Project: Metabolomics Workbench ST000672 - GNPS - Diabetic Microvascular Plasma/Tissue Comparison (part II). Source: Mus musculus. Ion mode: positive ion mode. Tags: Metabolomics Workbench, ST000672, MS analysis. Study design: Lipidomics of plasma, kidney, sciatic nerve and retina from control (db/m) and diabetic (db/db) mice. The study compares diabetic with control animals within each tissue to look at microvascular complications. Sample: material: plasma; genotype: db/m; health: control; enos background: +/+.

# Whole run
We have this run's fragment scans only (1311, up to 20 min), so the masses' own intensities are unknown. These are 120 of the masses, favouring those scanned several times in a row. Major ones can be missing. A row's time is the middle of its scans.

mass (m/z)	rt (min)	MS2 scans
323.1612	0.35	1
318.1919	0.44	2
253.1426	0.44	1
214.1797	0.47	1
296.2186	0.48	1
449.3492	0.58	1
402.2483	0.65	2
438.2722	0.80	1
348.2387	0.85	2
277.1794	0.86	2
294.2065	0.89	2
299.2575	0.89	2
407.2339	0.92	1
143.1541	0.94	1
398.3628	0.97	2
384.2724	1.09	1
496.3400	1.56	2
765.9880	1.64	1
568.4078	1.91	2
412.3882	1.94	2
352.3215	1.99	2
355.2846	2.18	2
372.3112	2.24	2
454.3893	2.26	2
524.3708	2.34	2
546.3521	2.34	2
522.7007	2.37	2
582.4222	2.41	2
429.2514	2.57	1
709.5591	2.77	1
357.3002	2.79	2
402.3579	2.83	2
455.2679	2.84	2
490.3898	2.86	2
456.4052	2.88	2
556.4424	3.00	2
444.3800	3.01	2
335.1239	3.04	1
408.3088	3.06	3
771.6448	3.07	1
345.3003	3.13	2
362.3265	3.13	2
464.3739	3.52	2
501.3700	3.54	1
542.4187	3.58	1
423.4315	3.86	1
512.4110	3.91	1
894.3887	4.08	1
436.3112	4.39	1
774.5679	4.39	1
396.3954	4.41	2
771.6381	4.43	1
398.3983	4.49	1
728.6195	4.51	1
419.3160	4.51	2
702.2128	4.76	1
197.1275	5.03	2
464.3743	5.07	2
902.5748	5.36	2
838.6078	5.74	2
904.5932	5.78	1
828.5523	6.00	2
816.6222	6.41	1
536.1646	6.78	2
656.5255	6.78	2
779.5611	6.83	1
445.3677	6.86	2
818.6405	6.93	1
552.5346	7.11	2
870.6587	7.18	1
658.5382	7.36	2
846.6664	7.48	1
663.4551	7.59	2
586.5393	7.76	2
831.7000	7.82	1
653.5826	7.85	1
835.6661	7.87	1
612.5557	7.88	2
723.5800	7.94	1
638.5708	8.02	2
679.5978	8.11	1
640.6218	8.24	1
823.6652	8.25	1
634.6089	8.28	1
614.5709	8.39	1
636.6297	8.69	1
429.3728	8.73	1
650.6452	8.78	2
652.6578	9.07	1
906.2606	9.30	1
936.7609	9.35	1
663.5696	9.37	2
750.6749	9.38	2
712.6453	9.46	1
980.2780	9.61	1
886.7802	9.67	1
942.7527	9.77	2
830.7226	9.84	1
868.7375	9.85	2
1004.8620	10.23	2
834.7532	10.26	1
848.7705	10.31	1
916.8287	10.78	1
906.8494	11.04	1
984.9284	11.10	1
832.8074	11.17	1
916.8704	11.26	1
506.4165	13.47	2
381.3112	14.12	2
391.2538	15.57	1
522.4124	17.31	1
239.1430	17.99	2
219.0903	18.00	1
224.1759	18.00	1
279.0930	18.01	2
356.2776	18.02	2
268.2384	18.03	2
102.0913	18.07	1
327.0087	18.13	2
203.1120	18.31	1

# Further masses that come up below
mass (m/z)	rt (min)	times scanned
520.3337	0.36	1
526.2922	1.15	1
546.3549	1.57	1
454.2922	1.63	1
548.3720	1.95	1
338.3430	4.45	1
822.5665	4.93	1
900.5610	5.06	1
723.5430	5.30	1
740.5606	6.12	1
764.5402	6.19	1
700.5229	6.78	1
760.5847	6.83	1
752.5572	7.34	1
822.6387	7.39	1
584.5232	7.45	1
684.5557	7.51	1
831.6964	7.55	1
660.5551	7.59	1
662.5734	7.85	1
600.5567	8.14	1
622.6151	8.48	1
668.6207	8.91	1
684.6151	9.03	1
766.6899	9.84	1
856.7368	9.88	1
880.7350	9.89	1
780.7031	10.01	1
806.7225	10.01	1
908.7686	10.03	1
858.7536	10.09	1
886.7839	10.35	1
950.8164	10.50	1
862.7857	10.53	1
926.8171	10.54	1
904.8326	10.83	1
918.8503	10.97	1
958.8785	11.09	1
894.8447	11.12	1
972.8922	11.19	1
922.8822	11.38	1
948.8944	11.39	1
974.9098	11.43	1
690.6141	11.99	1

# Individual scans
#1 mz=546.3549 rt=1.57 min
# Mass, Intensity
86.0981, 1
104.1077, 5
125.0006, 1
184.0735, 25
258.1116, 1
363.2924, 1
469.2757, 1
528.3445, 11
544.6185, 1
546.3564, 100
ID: LPC 20:3, C28H52NO7P, [M+H]+; lysophosphatidylcholine by its class-specific fragments.
Annotated peaks: 546.3564 C28H53NO7P+ precursor | 528.3445 C28H51NO6P+ | 184.0735 C5H15NO4P+ | 125.0006 C2H6O4P+ | 104.1077 C5H14NO+

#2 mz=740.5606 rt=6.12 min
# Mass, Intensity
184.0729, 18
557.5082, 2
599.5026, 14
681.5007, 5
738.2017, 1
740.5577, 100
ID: Level 3: PC O-34:4 | C42H78NO7P | [M+H]+.
Annotated peaks: 740.5577 C42H79NO7P+ precursor | 599.5026 C39H67O4+ | 184.0729 C5H15NO4P+

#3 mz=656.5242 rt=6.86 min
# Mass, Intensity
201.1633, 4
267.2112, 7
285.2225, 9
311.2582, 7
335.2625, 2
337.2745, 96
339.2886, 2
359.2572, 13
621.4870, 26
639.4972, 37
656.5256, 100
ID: DG 18:2_20:5, C41H66O5, [M+NH4]+; diacylglycerol by its class-specific fragments. Double-bond positions are not determined.
Annotated peaks: 656.5256 C41H70NO5+ precursor | 639.4972 C41H67O5+ | 621.4870 C41H65O4+ | 359.2572 C23H35O3+ | 337.2745 C21H37O3+ | 311.2582 C19H35O3+ | 285.2225 C20H29O+ | 267.2112 C20H27+ | 201.1633 C15H21+

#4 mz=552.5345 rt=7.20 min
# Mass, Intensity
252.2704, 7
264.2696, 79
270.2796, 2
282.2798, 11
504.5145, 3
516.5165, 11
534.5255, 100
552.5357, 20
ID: Fragments are those of a ceramide. Mass fits Cer 18:1;O2/17:0, C35H69NO3, as [M+H]+.
Annotated peaks: 552.5357 C35H70NO3+ precursor | 534.5255 C35H68NO2+ | 516.5165 C35H66NO+ | 282.2798 C18H36NO+ | 264.2696 C18H34N+ | 252.2704 C17H34N+

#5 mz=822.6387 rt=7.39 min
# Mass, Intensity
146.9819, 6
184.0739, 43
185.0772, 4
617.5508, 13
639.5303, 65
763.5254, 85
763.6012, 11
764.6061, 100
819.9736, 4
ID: Likely the lipid PC O-40:5 (C48H88NO7P, [M+H]+). Confidence 0.74.
Annotated peaks: 764.6061 C46H85O6P+• | 763.6012 C46H84O6P+ | 639.5303 C35H76O7P+ | 617.5508 C40H73O4+ | 184.0739 C5H15NO4P+

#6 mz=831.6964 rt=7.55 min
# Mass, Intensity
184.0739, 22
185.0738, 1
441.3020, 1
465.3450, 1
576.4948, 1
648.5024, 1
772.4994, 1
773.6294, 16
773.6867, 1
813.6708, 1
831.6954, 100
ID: Tentatively the lipid SM 42:1;O3 (C47H95N2O7P, [M+H]+). Confidence 0.53.
Annotated peaks: 831.6954 C47H96N2O7P+ precursor | 648.5024 C35H71NO7P+ | 184.0739 C5H15NO4P+

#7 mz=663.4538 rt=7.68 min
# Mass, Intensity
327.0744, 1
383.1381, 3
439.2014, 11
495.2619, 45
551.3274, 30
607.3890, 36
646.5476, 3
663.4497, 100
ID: Level 2: Tris(2,4-di-tert-butylphenyl)phosphate | C42H63O4P | [M+H]+ | CC(C)(C)c1ccc(OP(=O)(Oc2ccc(C(C)(C)C)cc2C(C)(C)C)Oc2ccc(C(C)(C)C)cc2C(C)(C)C)c(C(C)(C)C)c1.
Annotated peaks: 663.4497 C42H64O4P+ precursor | 607.3890 C38H56O4P+ | 551.3274 C34H48O4P+

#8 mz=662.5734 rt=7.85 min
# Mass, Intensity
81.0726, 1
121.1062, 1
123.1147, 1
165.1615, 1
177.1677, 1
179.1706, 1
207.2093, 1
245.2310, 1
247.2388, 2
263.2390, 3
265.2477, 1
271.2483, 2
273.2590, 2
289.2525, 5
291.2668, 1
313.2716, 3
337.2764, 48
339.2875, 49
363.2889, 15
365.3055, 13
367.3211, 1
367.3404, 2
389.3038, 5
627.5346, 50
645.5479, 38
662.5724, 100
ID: Level 3: DG 38:4 | C41H72O5 | [M+NH4]+.
Annotated peaks: 662.5724 C41H76NO5+ precursor | 645.5479 C41H73O5+ | 627.5346 C41H71O4+ | 389.3038 C25H41O3+ | 365.3055 C23H41O3+ | 363.2889 C23H39O3+ | 337.2764 C21H37O3+ | 289.2525 C20H33O+ | 263.2390 C18H31O+

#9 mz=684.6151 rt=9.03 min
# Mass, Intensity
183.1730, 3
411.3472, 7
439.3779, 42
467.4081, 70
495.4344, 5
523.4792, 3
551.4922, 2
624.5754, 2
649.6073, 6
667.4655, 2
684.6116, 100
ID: Lipid: TG 38:0 (C41H78O6, [M+NH4]+).
Annotated peaks: 684.6116 C41H82NO6+ precursor | 467.4081 C29H55O4+ | 439.3779 C27H51O4+ | 411.3472 C25H47O4+

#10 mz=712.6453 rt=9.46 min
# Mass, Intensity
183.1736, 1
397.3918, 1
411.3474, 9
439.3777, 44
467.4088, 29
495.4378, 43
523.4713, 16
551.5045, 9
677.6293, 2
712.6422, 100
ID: [M+NH4]+ of TG 40:0, C43H82O6 (rule-based lipid annotation). Only the total of carbons and double bonds is known.
Annotated peaks: 712.6422 C43H86NO6+ precursor | 551.5045 C35H67O4+ | 523.4713 C33H63O4+ | 467.4088 C29H55O4+ | 439.3777 C27H51O4+ | 411.3474 C25H47O4+

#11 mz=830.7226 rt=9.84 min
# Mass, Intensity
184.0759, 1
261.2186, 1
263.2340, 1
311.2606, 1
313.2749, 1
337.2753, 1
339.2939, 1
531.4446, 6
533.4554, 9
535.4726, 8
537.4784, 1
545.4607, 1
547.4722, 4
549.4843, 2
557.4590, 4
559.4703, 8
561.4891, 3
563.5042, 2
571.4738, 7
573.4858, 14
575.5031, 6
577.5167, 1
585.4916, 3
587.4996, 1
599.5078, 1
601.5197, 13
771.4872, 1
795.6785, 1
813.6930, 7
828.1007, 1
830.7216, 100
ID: [M+NH4]+ of TG 49:4, C52H92O6 (rule-based lipid annotation).
Annotated peaks: 830.7216 C52H96NO6+ precursor | 601.5197 C39H69O4+ | 599.5078 C39H67O4+ | 585.4916 C38H65O4+ | 575.5031 C37H67O4+ | 573.4858 C37H65O4+ | 571.4738 C37H63O4+ | 563.5042 C36H67O4+ | 561.4891 C36H65O4+ | 559.4703 C36H63O4+ | 557.4590 C36H61O4+ | 547.4722 C35H63O4+ | 545.4607 C35H61O4+ | 535.4726 C34H63O4+ | 533.4554 C34H61O4+ | 531.4446 C34H59O4+ | 337.2753 C21H37O3+ | 313.2749 C19H37O3+ | 311.2606 C19H35O3+

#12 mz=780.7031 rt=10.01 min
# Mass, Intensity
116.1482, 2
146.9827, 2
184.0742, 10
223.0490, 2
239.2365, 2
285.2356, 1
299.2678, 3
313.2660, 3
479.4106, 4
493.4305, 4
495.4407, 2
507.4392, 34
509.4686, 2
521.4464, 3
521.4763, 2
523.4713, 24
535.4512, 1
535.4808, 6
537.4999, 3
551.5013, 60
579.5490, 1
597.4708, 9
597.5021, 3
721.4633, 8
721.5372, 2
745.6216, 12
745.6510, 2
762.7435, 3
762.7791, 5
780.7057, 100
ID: Level 3: TG 45:1 | C48H90O6 | [M+NH4]+.
Annotated peaks: 780.7057 C48H94NO6+ precursor | 523.4713 C33H63O4+ | 507.4392 C32H59O4+ | 479.4106 C30H55O4+

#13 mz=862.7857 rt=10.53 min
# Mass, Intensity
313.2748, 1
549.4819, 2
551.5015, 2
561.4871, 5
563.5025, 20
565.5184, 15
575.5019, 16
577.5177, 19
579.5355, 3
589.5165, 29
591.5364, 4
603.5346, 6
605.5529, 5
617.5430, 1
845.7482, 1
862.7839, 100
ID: triacylglycerol; TG 51:2; C54H100O6; [M+NH4]+.
Annotated peaks: 862.7839 C54H104NO6+ precursor | 605.5529 C39H73O4+ | 603.5346 C39H71O4+ | 591.5364 C38H71O4+ | 579.5355 C37H71O4+ | 577.5177 C37H69O4+ | 575.5019 C37H67O4+ | 565.5184 C36H69O4+ | 563.5025 C36H67O4+ | 561.4871 C36H65O4+ | 551.5015 C35H67O4+

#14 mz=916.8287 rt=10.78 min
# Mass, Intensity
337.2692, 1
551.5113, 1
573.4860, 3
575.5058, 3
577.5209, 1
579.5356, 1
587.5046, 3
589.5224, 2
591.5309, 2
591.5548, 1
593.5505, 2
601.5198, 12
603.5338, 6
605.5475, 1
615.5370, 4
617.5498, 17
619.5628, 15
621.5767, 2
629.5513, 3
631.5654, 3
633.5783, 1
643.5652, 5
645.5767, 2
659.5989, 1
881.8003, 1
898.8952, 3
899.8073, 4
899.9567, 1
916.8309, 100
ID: triacylglycerol; TG 55:3; C58H106O6; [M+NH4]+.
Annotated peaks: 916.8309 C58H110NO6+ precursor | 899.8073 C58H107O6+ | 659.5989 C43H79O4+ | 643.5652 C42H75O4+ | 631.5654 C41H75O4+ | 629.5513 C41H73O4+ | 617.5498 C40H73O4+ | 615.5370 C40H71O4+ | 603.5338 C39H71O4+ | 601.5198 C39H69O4+ | 593.5505 C38H73O4+ | 589.5224 C38H69O4+ | 587.5046 C38H67O4+ | 579.5356 C37H71O4+ | 577.5209 C37H69O4+ | 575.5058 C37H67O4+ | 573.4860 C37H65O4+

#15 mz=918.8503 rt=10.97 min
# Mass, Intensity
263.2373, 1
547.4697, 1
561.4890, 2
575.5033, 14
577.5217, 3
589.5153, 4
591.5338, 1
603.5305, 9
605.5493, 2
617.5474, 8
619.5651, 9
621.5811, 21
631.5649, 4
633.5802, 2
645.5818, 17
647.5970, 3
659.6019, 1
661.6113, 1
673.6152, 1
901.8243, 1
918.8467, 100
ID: Level 3: TG 55:2 | C58H108O6 | [M+NH4]+.
Annotated peaks: 918.8467 C58H112NO6+ precursor | 901.8243 C58H109O6+ | 659.6019 C43H79O4+ | 647.5970 C42H79O4+ | 645.5818 C42H77O4+ | 633.5802 C41H77O4+ | 631.5649 C41H75O4+ | 621.5811 C40H77O4+ | 619.5651 C40H75O4+ | 605.5493 C39H73O4+ | 591.5338 C38H71O4+ | 577.5217 C37H69O4+ | 575.5033 C37H67O4+ | 561.4890 C36H65O4+

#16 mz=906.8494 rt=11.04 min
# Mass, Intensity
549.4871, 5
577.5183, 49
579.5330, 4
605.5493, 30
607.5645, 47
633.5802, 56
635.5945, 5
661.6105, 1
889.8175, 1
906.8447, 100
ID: Lipid: TG 54:1 (C57H108O6, [M+NH4]+).
Annotated peaks: 906.8447 C57H112NO6+ precursor | 633.5802 C41H77O4+ | 607.5645 C39H75O4+ | 605.5493 C39H73O4+ | 579.5330 C37H71O4+ | 577.5183 C37H69O4+ | 549.4871 C35H65O4+

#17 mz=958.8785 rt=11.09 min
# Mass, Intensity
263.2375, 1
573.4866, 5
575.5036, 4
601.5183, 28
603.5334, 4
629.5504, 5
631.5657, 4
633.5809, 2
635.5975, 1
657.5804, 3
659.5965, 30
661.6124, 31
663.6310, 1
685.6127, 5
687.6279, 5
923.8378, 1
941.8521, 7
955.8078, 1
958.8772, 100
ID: Lipid: TG 58:3 (C61H112O6, [M+NH4]+).
Annotated peaks: 958.8772 C61H116NO6+ precursor | 941.8521 C61H113O6+ | 687.6279 C45H83O4+ | 685.6127 C45H81O4+ | 661.6124 C43H81O4+ | 659.5965 C43H79O4+ | 657.5804 C43H77O4+ | 633.5809 C41H77O4+ | 631.5657 C41H75O4+ | 629.5504 C41H73O4+ | 603.5334 C39H71O4+ | 601.5183 C39H69O4+ | 575.5036 C37H67O4+ | 573.4866 C37H65O4+

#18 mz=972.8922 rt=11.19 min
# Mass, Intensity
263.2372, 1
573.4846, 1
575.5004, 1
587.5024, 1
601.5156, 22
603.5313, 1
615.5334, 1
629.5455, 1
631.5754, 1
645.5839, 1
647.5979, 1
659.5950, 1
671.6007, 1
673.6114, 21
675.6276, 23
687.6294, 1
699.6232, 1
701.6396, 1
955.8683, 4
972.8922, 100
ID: [M+NH4]+ of TG 59:3, C62H114O6 (rule-based lipid annotation).
Annotated peaks: 972.8922 C62H118NO6+ precursor | 955.8683 C62H115O6+ | 687.6294 C45H83O4+ | 675.6276 C44H83O4+ | 673.6114 C44H81O4+ | 671.6007 C44H79O4+ | 645.5839 C42H77O4+

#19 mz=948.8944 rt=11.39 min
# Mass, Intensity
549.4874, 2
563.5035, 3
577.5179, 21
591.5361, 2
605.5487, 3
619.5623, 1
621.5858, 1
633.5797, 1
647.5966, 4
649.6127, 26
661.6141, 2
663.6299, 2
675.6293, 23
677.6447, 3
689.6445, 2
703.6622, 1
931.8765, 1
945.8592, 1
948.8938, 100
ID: Lipid: TG 57:1 (C60H114O6, [M+NH4]+). Sum composition; the individual chains are not resolved.
Annotated peaks: 948.8938 C60H118NO6+ precursor | 689.6445 C45H85O4+ | 677.6447 C44H85O4+ | 675.6293 C44H83O4+ | 663.6299 C43H83O4+ | 661.6141 C43H81O4+ | 649.6127 C42H81O4+ | 647.5966 C42H79O4+ | 605.5487 C39H73O4+ | 591.5361 C38H71O4+ | 577.5179 C37H69O4+ | 563.5035 C36H67O4+ | 549.4874 C35H65O4+

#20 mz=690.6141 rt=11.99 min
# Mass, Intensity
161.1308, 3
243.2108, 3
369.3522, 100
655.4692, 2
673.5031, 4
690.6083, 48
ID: cholesteryl ester; CE 20:4; C47H76O2; [M+NH4]+.
Annotated peaks: 369.3522 C27H45+

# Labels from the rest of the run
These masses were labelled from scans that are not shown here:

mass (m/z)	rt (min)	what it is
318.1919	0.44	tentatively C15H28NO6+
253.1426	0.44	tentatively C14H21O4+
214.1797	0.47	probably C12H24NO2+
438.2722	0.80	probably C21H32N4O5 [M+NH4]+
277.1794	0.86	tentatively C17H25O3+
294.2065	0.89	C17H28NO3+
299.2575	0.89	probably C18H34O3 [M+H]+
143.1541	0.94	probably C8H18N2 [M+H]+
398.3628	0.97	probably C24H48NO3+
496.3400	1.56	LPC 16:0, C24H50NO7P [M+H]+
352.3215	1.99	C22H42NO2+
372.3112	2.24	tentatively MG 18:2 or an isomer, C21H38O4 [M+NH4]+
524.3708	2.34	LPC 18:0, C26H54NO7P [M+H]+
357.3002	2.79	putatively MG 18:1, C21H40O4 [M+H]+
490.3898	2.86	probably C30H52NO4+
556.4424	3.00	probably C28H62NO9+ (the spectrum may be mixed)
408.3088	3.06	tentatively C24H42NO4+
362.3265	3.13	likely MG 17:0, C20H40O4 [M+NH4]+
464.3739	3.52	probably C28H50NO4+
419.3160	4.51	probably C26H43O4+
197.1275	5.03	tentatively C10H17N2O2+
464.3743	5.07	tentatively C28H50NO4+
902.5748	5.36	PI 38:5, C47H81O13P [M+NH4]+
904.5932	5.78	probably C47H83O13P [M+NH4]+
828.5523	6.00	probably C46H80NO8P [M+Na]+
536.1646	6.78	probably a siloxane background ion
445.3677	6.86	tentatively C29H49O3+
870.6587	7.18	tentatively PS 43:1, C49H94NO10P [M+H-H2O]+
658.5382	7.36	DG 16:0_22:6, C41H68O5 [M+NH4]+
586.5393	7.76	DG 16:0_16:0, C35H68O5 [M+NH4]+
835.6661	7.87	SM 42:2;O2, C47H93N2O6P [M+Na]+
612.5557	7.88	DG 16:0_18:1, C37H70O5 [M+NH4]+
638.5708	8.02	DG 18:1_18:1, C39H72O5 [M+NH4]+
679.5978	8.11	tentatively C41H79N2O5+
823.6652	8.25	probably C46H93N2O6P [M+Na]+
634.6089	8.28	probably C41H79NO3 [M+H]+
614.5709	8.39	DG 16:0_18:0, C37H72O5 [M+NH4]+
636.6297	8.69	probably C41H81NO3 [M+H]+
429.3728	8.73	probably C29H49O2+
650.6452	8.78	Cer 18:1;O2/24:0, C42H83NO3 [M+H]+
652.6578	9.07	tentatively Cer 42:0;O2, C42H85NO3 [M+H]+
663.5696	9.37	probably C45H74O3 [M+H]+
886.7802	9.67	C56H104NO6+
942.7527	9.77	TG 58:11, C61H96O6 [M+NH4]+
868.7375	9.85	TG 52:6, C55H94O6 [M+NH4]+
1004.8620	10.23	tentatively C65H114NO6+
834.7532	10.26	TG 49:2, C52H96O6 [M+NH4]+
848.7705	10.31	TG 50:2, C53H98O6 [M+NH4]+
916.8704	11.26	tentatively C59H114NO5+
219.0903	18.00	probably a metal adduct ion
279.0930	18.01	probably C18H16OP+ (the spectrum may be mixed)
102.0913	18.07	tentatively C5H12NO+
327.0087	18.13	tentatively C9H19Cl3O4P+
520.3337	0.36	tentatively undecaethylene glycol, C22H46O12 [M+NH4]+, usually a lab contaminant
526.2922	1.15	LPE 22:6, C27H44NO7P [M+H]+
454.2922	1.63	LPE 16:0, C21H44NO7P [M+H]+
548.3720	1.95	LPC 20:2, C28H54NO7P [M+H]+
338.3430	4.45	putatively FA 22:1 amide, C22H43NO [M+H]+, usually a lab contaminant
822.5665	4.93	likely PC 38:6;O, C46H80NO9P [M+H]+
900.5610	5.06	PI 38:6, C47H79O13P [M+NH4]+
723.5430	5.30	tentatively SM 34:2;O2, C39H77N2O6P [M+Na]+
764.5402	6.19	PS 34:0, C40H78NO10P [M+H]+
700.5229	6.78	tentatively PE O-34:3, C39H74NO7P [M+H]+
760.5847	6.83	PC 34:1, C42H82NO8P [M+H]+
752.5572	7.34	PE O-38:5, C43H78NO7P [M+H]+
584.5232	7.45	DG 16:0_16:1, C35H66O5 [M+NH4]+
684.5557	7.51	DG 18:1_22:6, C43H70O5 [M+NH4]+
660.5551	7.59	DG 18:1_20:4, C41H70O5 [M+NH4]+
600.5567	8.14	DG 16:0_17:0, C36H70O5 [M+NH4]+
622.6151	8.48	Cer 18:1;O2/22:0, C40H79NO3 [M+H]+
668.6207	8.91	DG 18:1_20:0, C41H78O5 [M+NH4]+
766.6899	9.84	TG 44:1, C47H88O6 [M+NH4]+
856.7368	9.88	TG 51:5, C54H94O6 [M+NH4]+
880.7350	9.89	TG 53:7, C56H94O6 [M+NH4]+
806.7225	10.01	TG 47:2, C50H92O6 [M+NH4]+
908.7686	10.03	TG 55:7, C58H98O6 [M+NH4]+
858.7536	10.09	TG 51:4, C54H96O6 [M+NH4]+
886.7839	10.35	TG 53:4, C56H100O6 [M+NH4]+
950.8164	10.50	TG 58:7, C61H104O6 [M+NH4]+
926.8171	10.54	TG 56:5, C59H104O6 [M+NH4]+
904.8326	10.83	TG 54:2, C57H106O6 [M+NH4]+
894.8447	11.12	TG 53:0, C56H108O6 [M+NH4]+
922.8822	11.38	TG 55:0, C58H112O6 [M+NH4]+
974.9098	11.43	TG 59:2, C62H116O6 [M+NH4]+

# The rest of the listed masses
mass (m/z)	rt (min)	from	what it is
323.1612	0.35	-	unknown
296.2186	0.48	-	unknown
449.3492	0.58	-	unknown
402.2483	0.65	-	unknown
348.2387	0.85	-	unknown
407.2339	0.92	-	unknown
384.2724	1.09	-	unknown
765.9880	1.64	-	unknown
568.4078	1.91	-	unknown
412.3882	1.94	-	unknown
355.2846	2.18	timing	probably [M+H]+ of the molecule that gives 372.3112 (tentatively MG 18:2 or an isomer)
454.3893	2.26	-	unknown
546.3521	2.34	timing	probably [M+Na]+ of the molecule that gives 524.3708 (LPC 18:0)
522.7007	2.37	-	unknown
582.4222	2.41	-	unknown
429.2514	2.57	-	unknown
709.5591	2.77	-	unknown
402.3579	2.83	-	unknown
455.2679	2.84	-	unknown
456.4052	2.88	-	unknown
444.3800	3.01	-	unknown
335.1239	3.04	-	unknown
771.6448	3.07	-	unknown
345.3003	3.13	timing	probably [M+H]+ of the molecule that gives 362.3265 (likely MG 17:0)
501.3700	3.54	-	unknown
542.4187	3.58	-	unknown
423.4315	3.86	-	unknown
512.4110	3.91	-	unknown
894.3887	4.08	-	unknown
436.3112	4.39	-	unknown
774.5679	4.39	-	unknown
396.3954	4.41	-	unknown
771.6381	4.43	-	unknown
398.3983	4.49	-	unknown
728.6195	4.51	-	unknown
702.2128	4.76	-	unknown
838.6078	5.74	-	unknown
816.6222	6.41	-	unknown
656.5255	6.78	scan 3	DG 18:2_20:5, C41H66O5 [M+NH4]+
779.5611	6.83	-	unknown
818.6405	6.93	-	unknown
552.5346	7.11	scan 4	Cer 18:1;O2/17:0, C35H69NO3 [M+H]+
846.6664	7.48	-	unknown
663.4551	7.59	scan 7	putatively Tris(2,4-di-tert-butylphenyl)phosphate, C42H63O4P [M+H]+, usually a lab contaminant
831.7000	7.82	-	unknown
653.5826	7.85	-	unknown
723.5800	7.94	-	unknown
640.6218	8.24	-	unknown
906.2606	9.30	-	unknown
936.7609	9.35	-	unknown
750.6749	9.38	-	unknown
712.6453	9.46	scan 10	TG 40:0, C43H82O6 [M+NH4]+
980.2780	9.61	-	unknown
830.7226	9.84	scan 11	TG 49:4, C52H92O6 [M+NH4]+
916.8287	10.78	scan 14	TG 55:3, C58H106O6 [M+NH4]+
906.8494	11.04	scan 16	TG 54:1, C57H108O6 [M+NH4]+
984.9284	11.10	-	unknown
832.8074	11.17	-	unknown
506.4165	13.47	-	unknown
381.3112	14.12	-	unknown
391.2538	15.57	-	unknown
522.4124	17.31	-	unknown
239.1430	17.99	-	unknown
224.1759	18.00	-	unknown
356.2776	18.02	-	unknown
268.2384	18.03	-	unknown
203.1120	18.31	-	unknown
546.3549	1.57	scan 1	LPC 20:3, C28H52NO7P [M+H]+
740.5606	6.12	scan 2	PC O-34:4, C42H78NO7P [M+H]+
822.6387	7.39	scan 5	likely PC O-40:5, C48H88NO7P [M+H]+
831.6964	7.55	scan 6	tentatively SM 42:1;O3, C47H95N2O7P [M+H]+
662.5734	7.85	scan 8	DG 38:4, C41H72O5 [M+NH4]+
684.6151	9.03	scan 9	TG 38:0, C41H78O6 [M+NH4]+
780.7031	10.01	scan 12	TG 45:1, C48H90O6 [M+NH4]+
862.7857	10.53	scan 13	TG 51:2, C54H100O6 [M+NH4]+
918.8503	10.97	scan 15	TG 55:2, C58H108O6 [M+NH4]+
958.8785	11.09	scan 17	TG 58:3, C61H112O6 [M+NH4]+
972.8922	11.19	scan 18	TG 59:3, C62H114O6 [M+NH4]+
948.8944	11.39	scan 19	TG 57:1, C60H114O6 [M+NH4]+
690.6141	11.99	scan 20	CE 20:4, C47H76O2 [M+NH4]+

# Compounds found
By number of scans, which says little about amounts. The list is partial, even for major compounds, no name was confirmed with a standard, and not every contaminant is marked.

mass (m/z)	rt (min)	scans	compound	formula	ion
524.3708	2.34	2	LPC 18:0	C26H54NO7P	[M+H]+
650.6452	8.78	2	Cer 18:1;O2/24:0	C42H83NO3	[M+H]+
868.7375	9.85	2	TG 52:6	C55H94O6	[M+NH4]+
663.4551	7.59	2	putatively Tris(2,4-di-tert-butylphenyl)phosphate, usually a lab contaminant	C42H63O4P	[M+H]+
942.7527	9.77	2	TG 58:11	C61H96O6	[M+NH4]+
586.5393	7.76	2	DG 16:0_16:0	C35H68O5	[M+NH4]+
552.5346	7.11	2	Cer 18:1;O2/17:0	C35H69NO3	[M+H]+
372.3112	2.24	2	tentatively MG 18:2 or an isomer	C21H38O4	[M+NH4]+
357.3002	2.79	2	putatively MG 18:1	C21H40O4	[M+H]+
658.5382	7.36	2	DG 16:0_22:6	C41H68O5	[M+NH4]+
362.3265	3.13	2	likely MG 17:0	C20H40O4	[M+NH4]+
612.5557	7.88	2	DG 16:0_18:1	C37H70O5	[M+NH4]+
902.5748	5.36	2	PI 38:5	C47H81O13P	[M+NH4]+
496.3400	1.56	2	LPC 16:0	C24H50NO7P	[M+H]+
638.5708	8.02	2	DG 18:1_18:1	C39H72O5	[M+NH4]+
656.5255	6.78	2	DG 18:2_20:5	C41H66O5	[M+NH4]+
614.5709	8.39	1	DG 16:0_18:0	C37H72O5	[M+NH4]+
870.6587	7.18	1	tentatively PS 43:1	C49H94NO10P	[M+H-H2O]+
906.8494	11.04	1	TG 54:1	C57H108O6	[M+NH4]+
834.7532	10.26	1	TG 49:2	C52H96O6	[M+NH4]+
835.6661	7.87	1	SM 42:2;O2	C47H93N2O6P	[M+Na]+
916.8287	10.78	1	TG 55:3	C58H106O6	[M+NH4]+
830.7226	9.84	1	TG 49:4	C52H92O6	[M+NH4]+
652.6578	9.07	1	tentatively Cer 42:0;O2	C42H85NO3	[M+H]+
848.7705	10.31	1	TG 50:2	C53H98O6	[M+NH4]+
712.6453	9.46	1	TG 40:0	C43H82O6	[M+NH4]+
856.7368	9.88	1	TG 51:5	C54H94O6	[M+NH4]+
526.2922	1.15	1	LPE 22:6	C27H44NO7P	[M+H]+
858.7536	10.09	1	TG 51:4	C54H96O6	[M+NH4]+
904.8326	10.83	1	TG 54:2	C57H106O6	[M+NH4]+
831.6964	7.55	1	tentatively SM 42:1;O3	C47H95N2O7P	[M+H]+
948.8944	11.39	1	TG 57:1	C60H114O6	[M+NH4]+
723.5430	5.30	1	tentatively SM 34:2;O2	C39H77N2O6P	[M+Na]+
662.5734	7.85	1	DG 38:4	C41H72O5	[M+NH4]+
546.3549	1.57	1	LPC 20:3	C28H52NO7P	[M+H]+
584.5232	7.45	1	DG 16:0_16:1	C35H66O5	[M+NH4]+
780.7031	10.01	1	TG 45:1	C48H90O6	[M+NH4]+
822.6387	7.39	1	likely PC O-40:5	C48H88NO7P	[M+H]+
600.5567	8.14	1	DG 16:0_17:0	C36H70O5	[M+NH4]+
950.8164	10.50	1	TG 58:7	C61H104O6	[M+NH4]+
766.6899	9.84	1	TG 44:1	C47H88O6	[M+NH4]+
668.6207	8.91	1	DG 18:1_20:0	C41H78O5	[M+NH4]+
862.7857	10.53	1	TG 51:2	C54H100O6	[M+NH4]+
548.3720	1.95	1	LPC 20:2	C28H54NO7P	[M+H]+
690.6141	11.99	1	CE 20:4	C47H76O2	[M+NH4]+
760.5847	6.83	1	PC 34:1	C42H82NO8P	[M+H]+
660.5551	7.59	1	DG 18:1_20:4	C41H70O5	[M+NH4]+
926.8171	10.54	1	TG 56:5	C59H104O6	[M+NH4]+
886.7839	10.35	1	TG 53:4	C56H100O6	[M+NH4]+
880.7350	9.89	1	TG 53:7	C56H94O6	[M+NH4]+
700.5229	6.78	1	tentatively PE O-34:3	C39H74NO7P	[M+H]+
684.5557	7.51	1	DG 18:1_22:6	C43H70O5	[M+NH4]+
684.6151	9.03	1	TG 38:0	C41H78O6	[M+NH4]+
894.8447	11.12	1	TG 53:0	C56H108O6	[M+NH4]+
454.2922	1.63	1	LPE 16:0	C21H44NO7P	[M+H]+
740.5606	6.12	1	PC O-34:4	C42H78NO7P	[M+H]+
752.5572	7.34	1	PE O-38:5	C43H78NO7P	[M+H]+
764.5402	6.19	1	PS 34:0	C40H78NO10P	[M+H]+
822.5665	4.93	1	likely PC 38:6;O	C46H80NO9P	[M+H]+
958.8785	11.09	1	TG 58:3	C61H112O6	[M+NH4]+
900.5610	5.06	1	PI 38:6	C47H79O13P	[M+NH4]+
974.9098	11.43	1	TG 59:2	C62H116O6	[M+NH4]+
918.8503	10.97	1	TG 55:2	C58H108O6	[M+NH4]+
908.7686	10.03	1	TG 55:7	C58H98O6	[M+NH4]+
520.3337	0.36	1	tentatively undecaethylene glycol, usually a lab contaminant	C22H46O12	[M+NH4]+
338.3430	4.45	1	putatively FA 22:1 amide, usually a lab contaminant	C22H43NO	[M+H]+
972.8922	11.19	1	TG 59:3	C62H114O6	[M+NH4]+
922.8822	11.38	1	TG 55:0	C58H112O6	[M+NH4]+
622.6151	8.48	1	Cer 18:1;O2/22:0	C40H79NO3	[M+H]+
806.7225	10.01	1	TG 47:2	C50H92O6	[M+NH4]+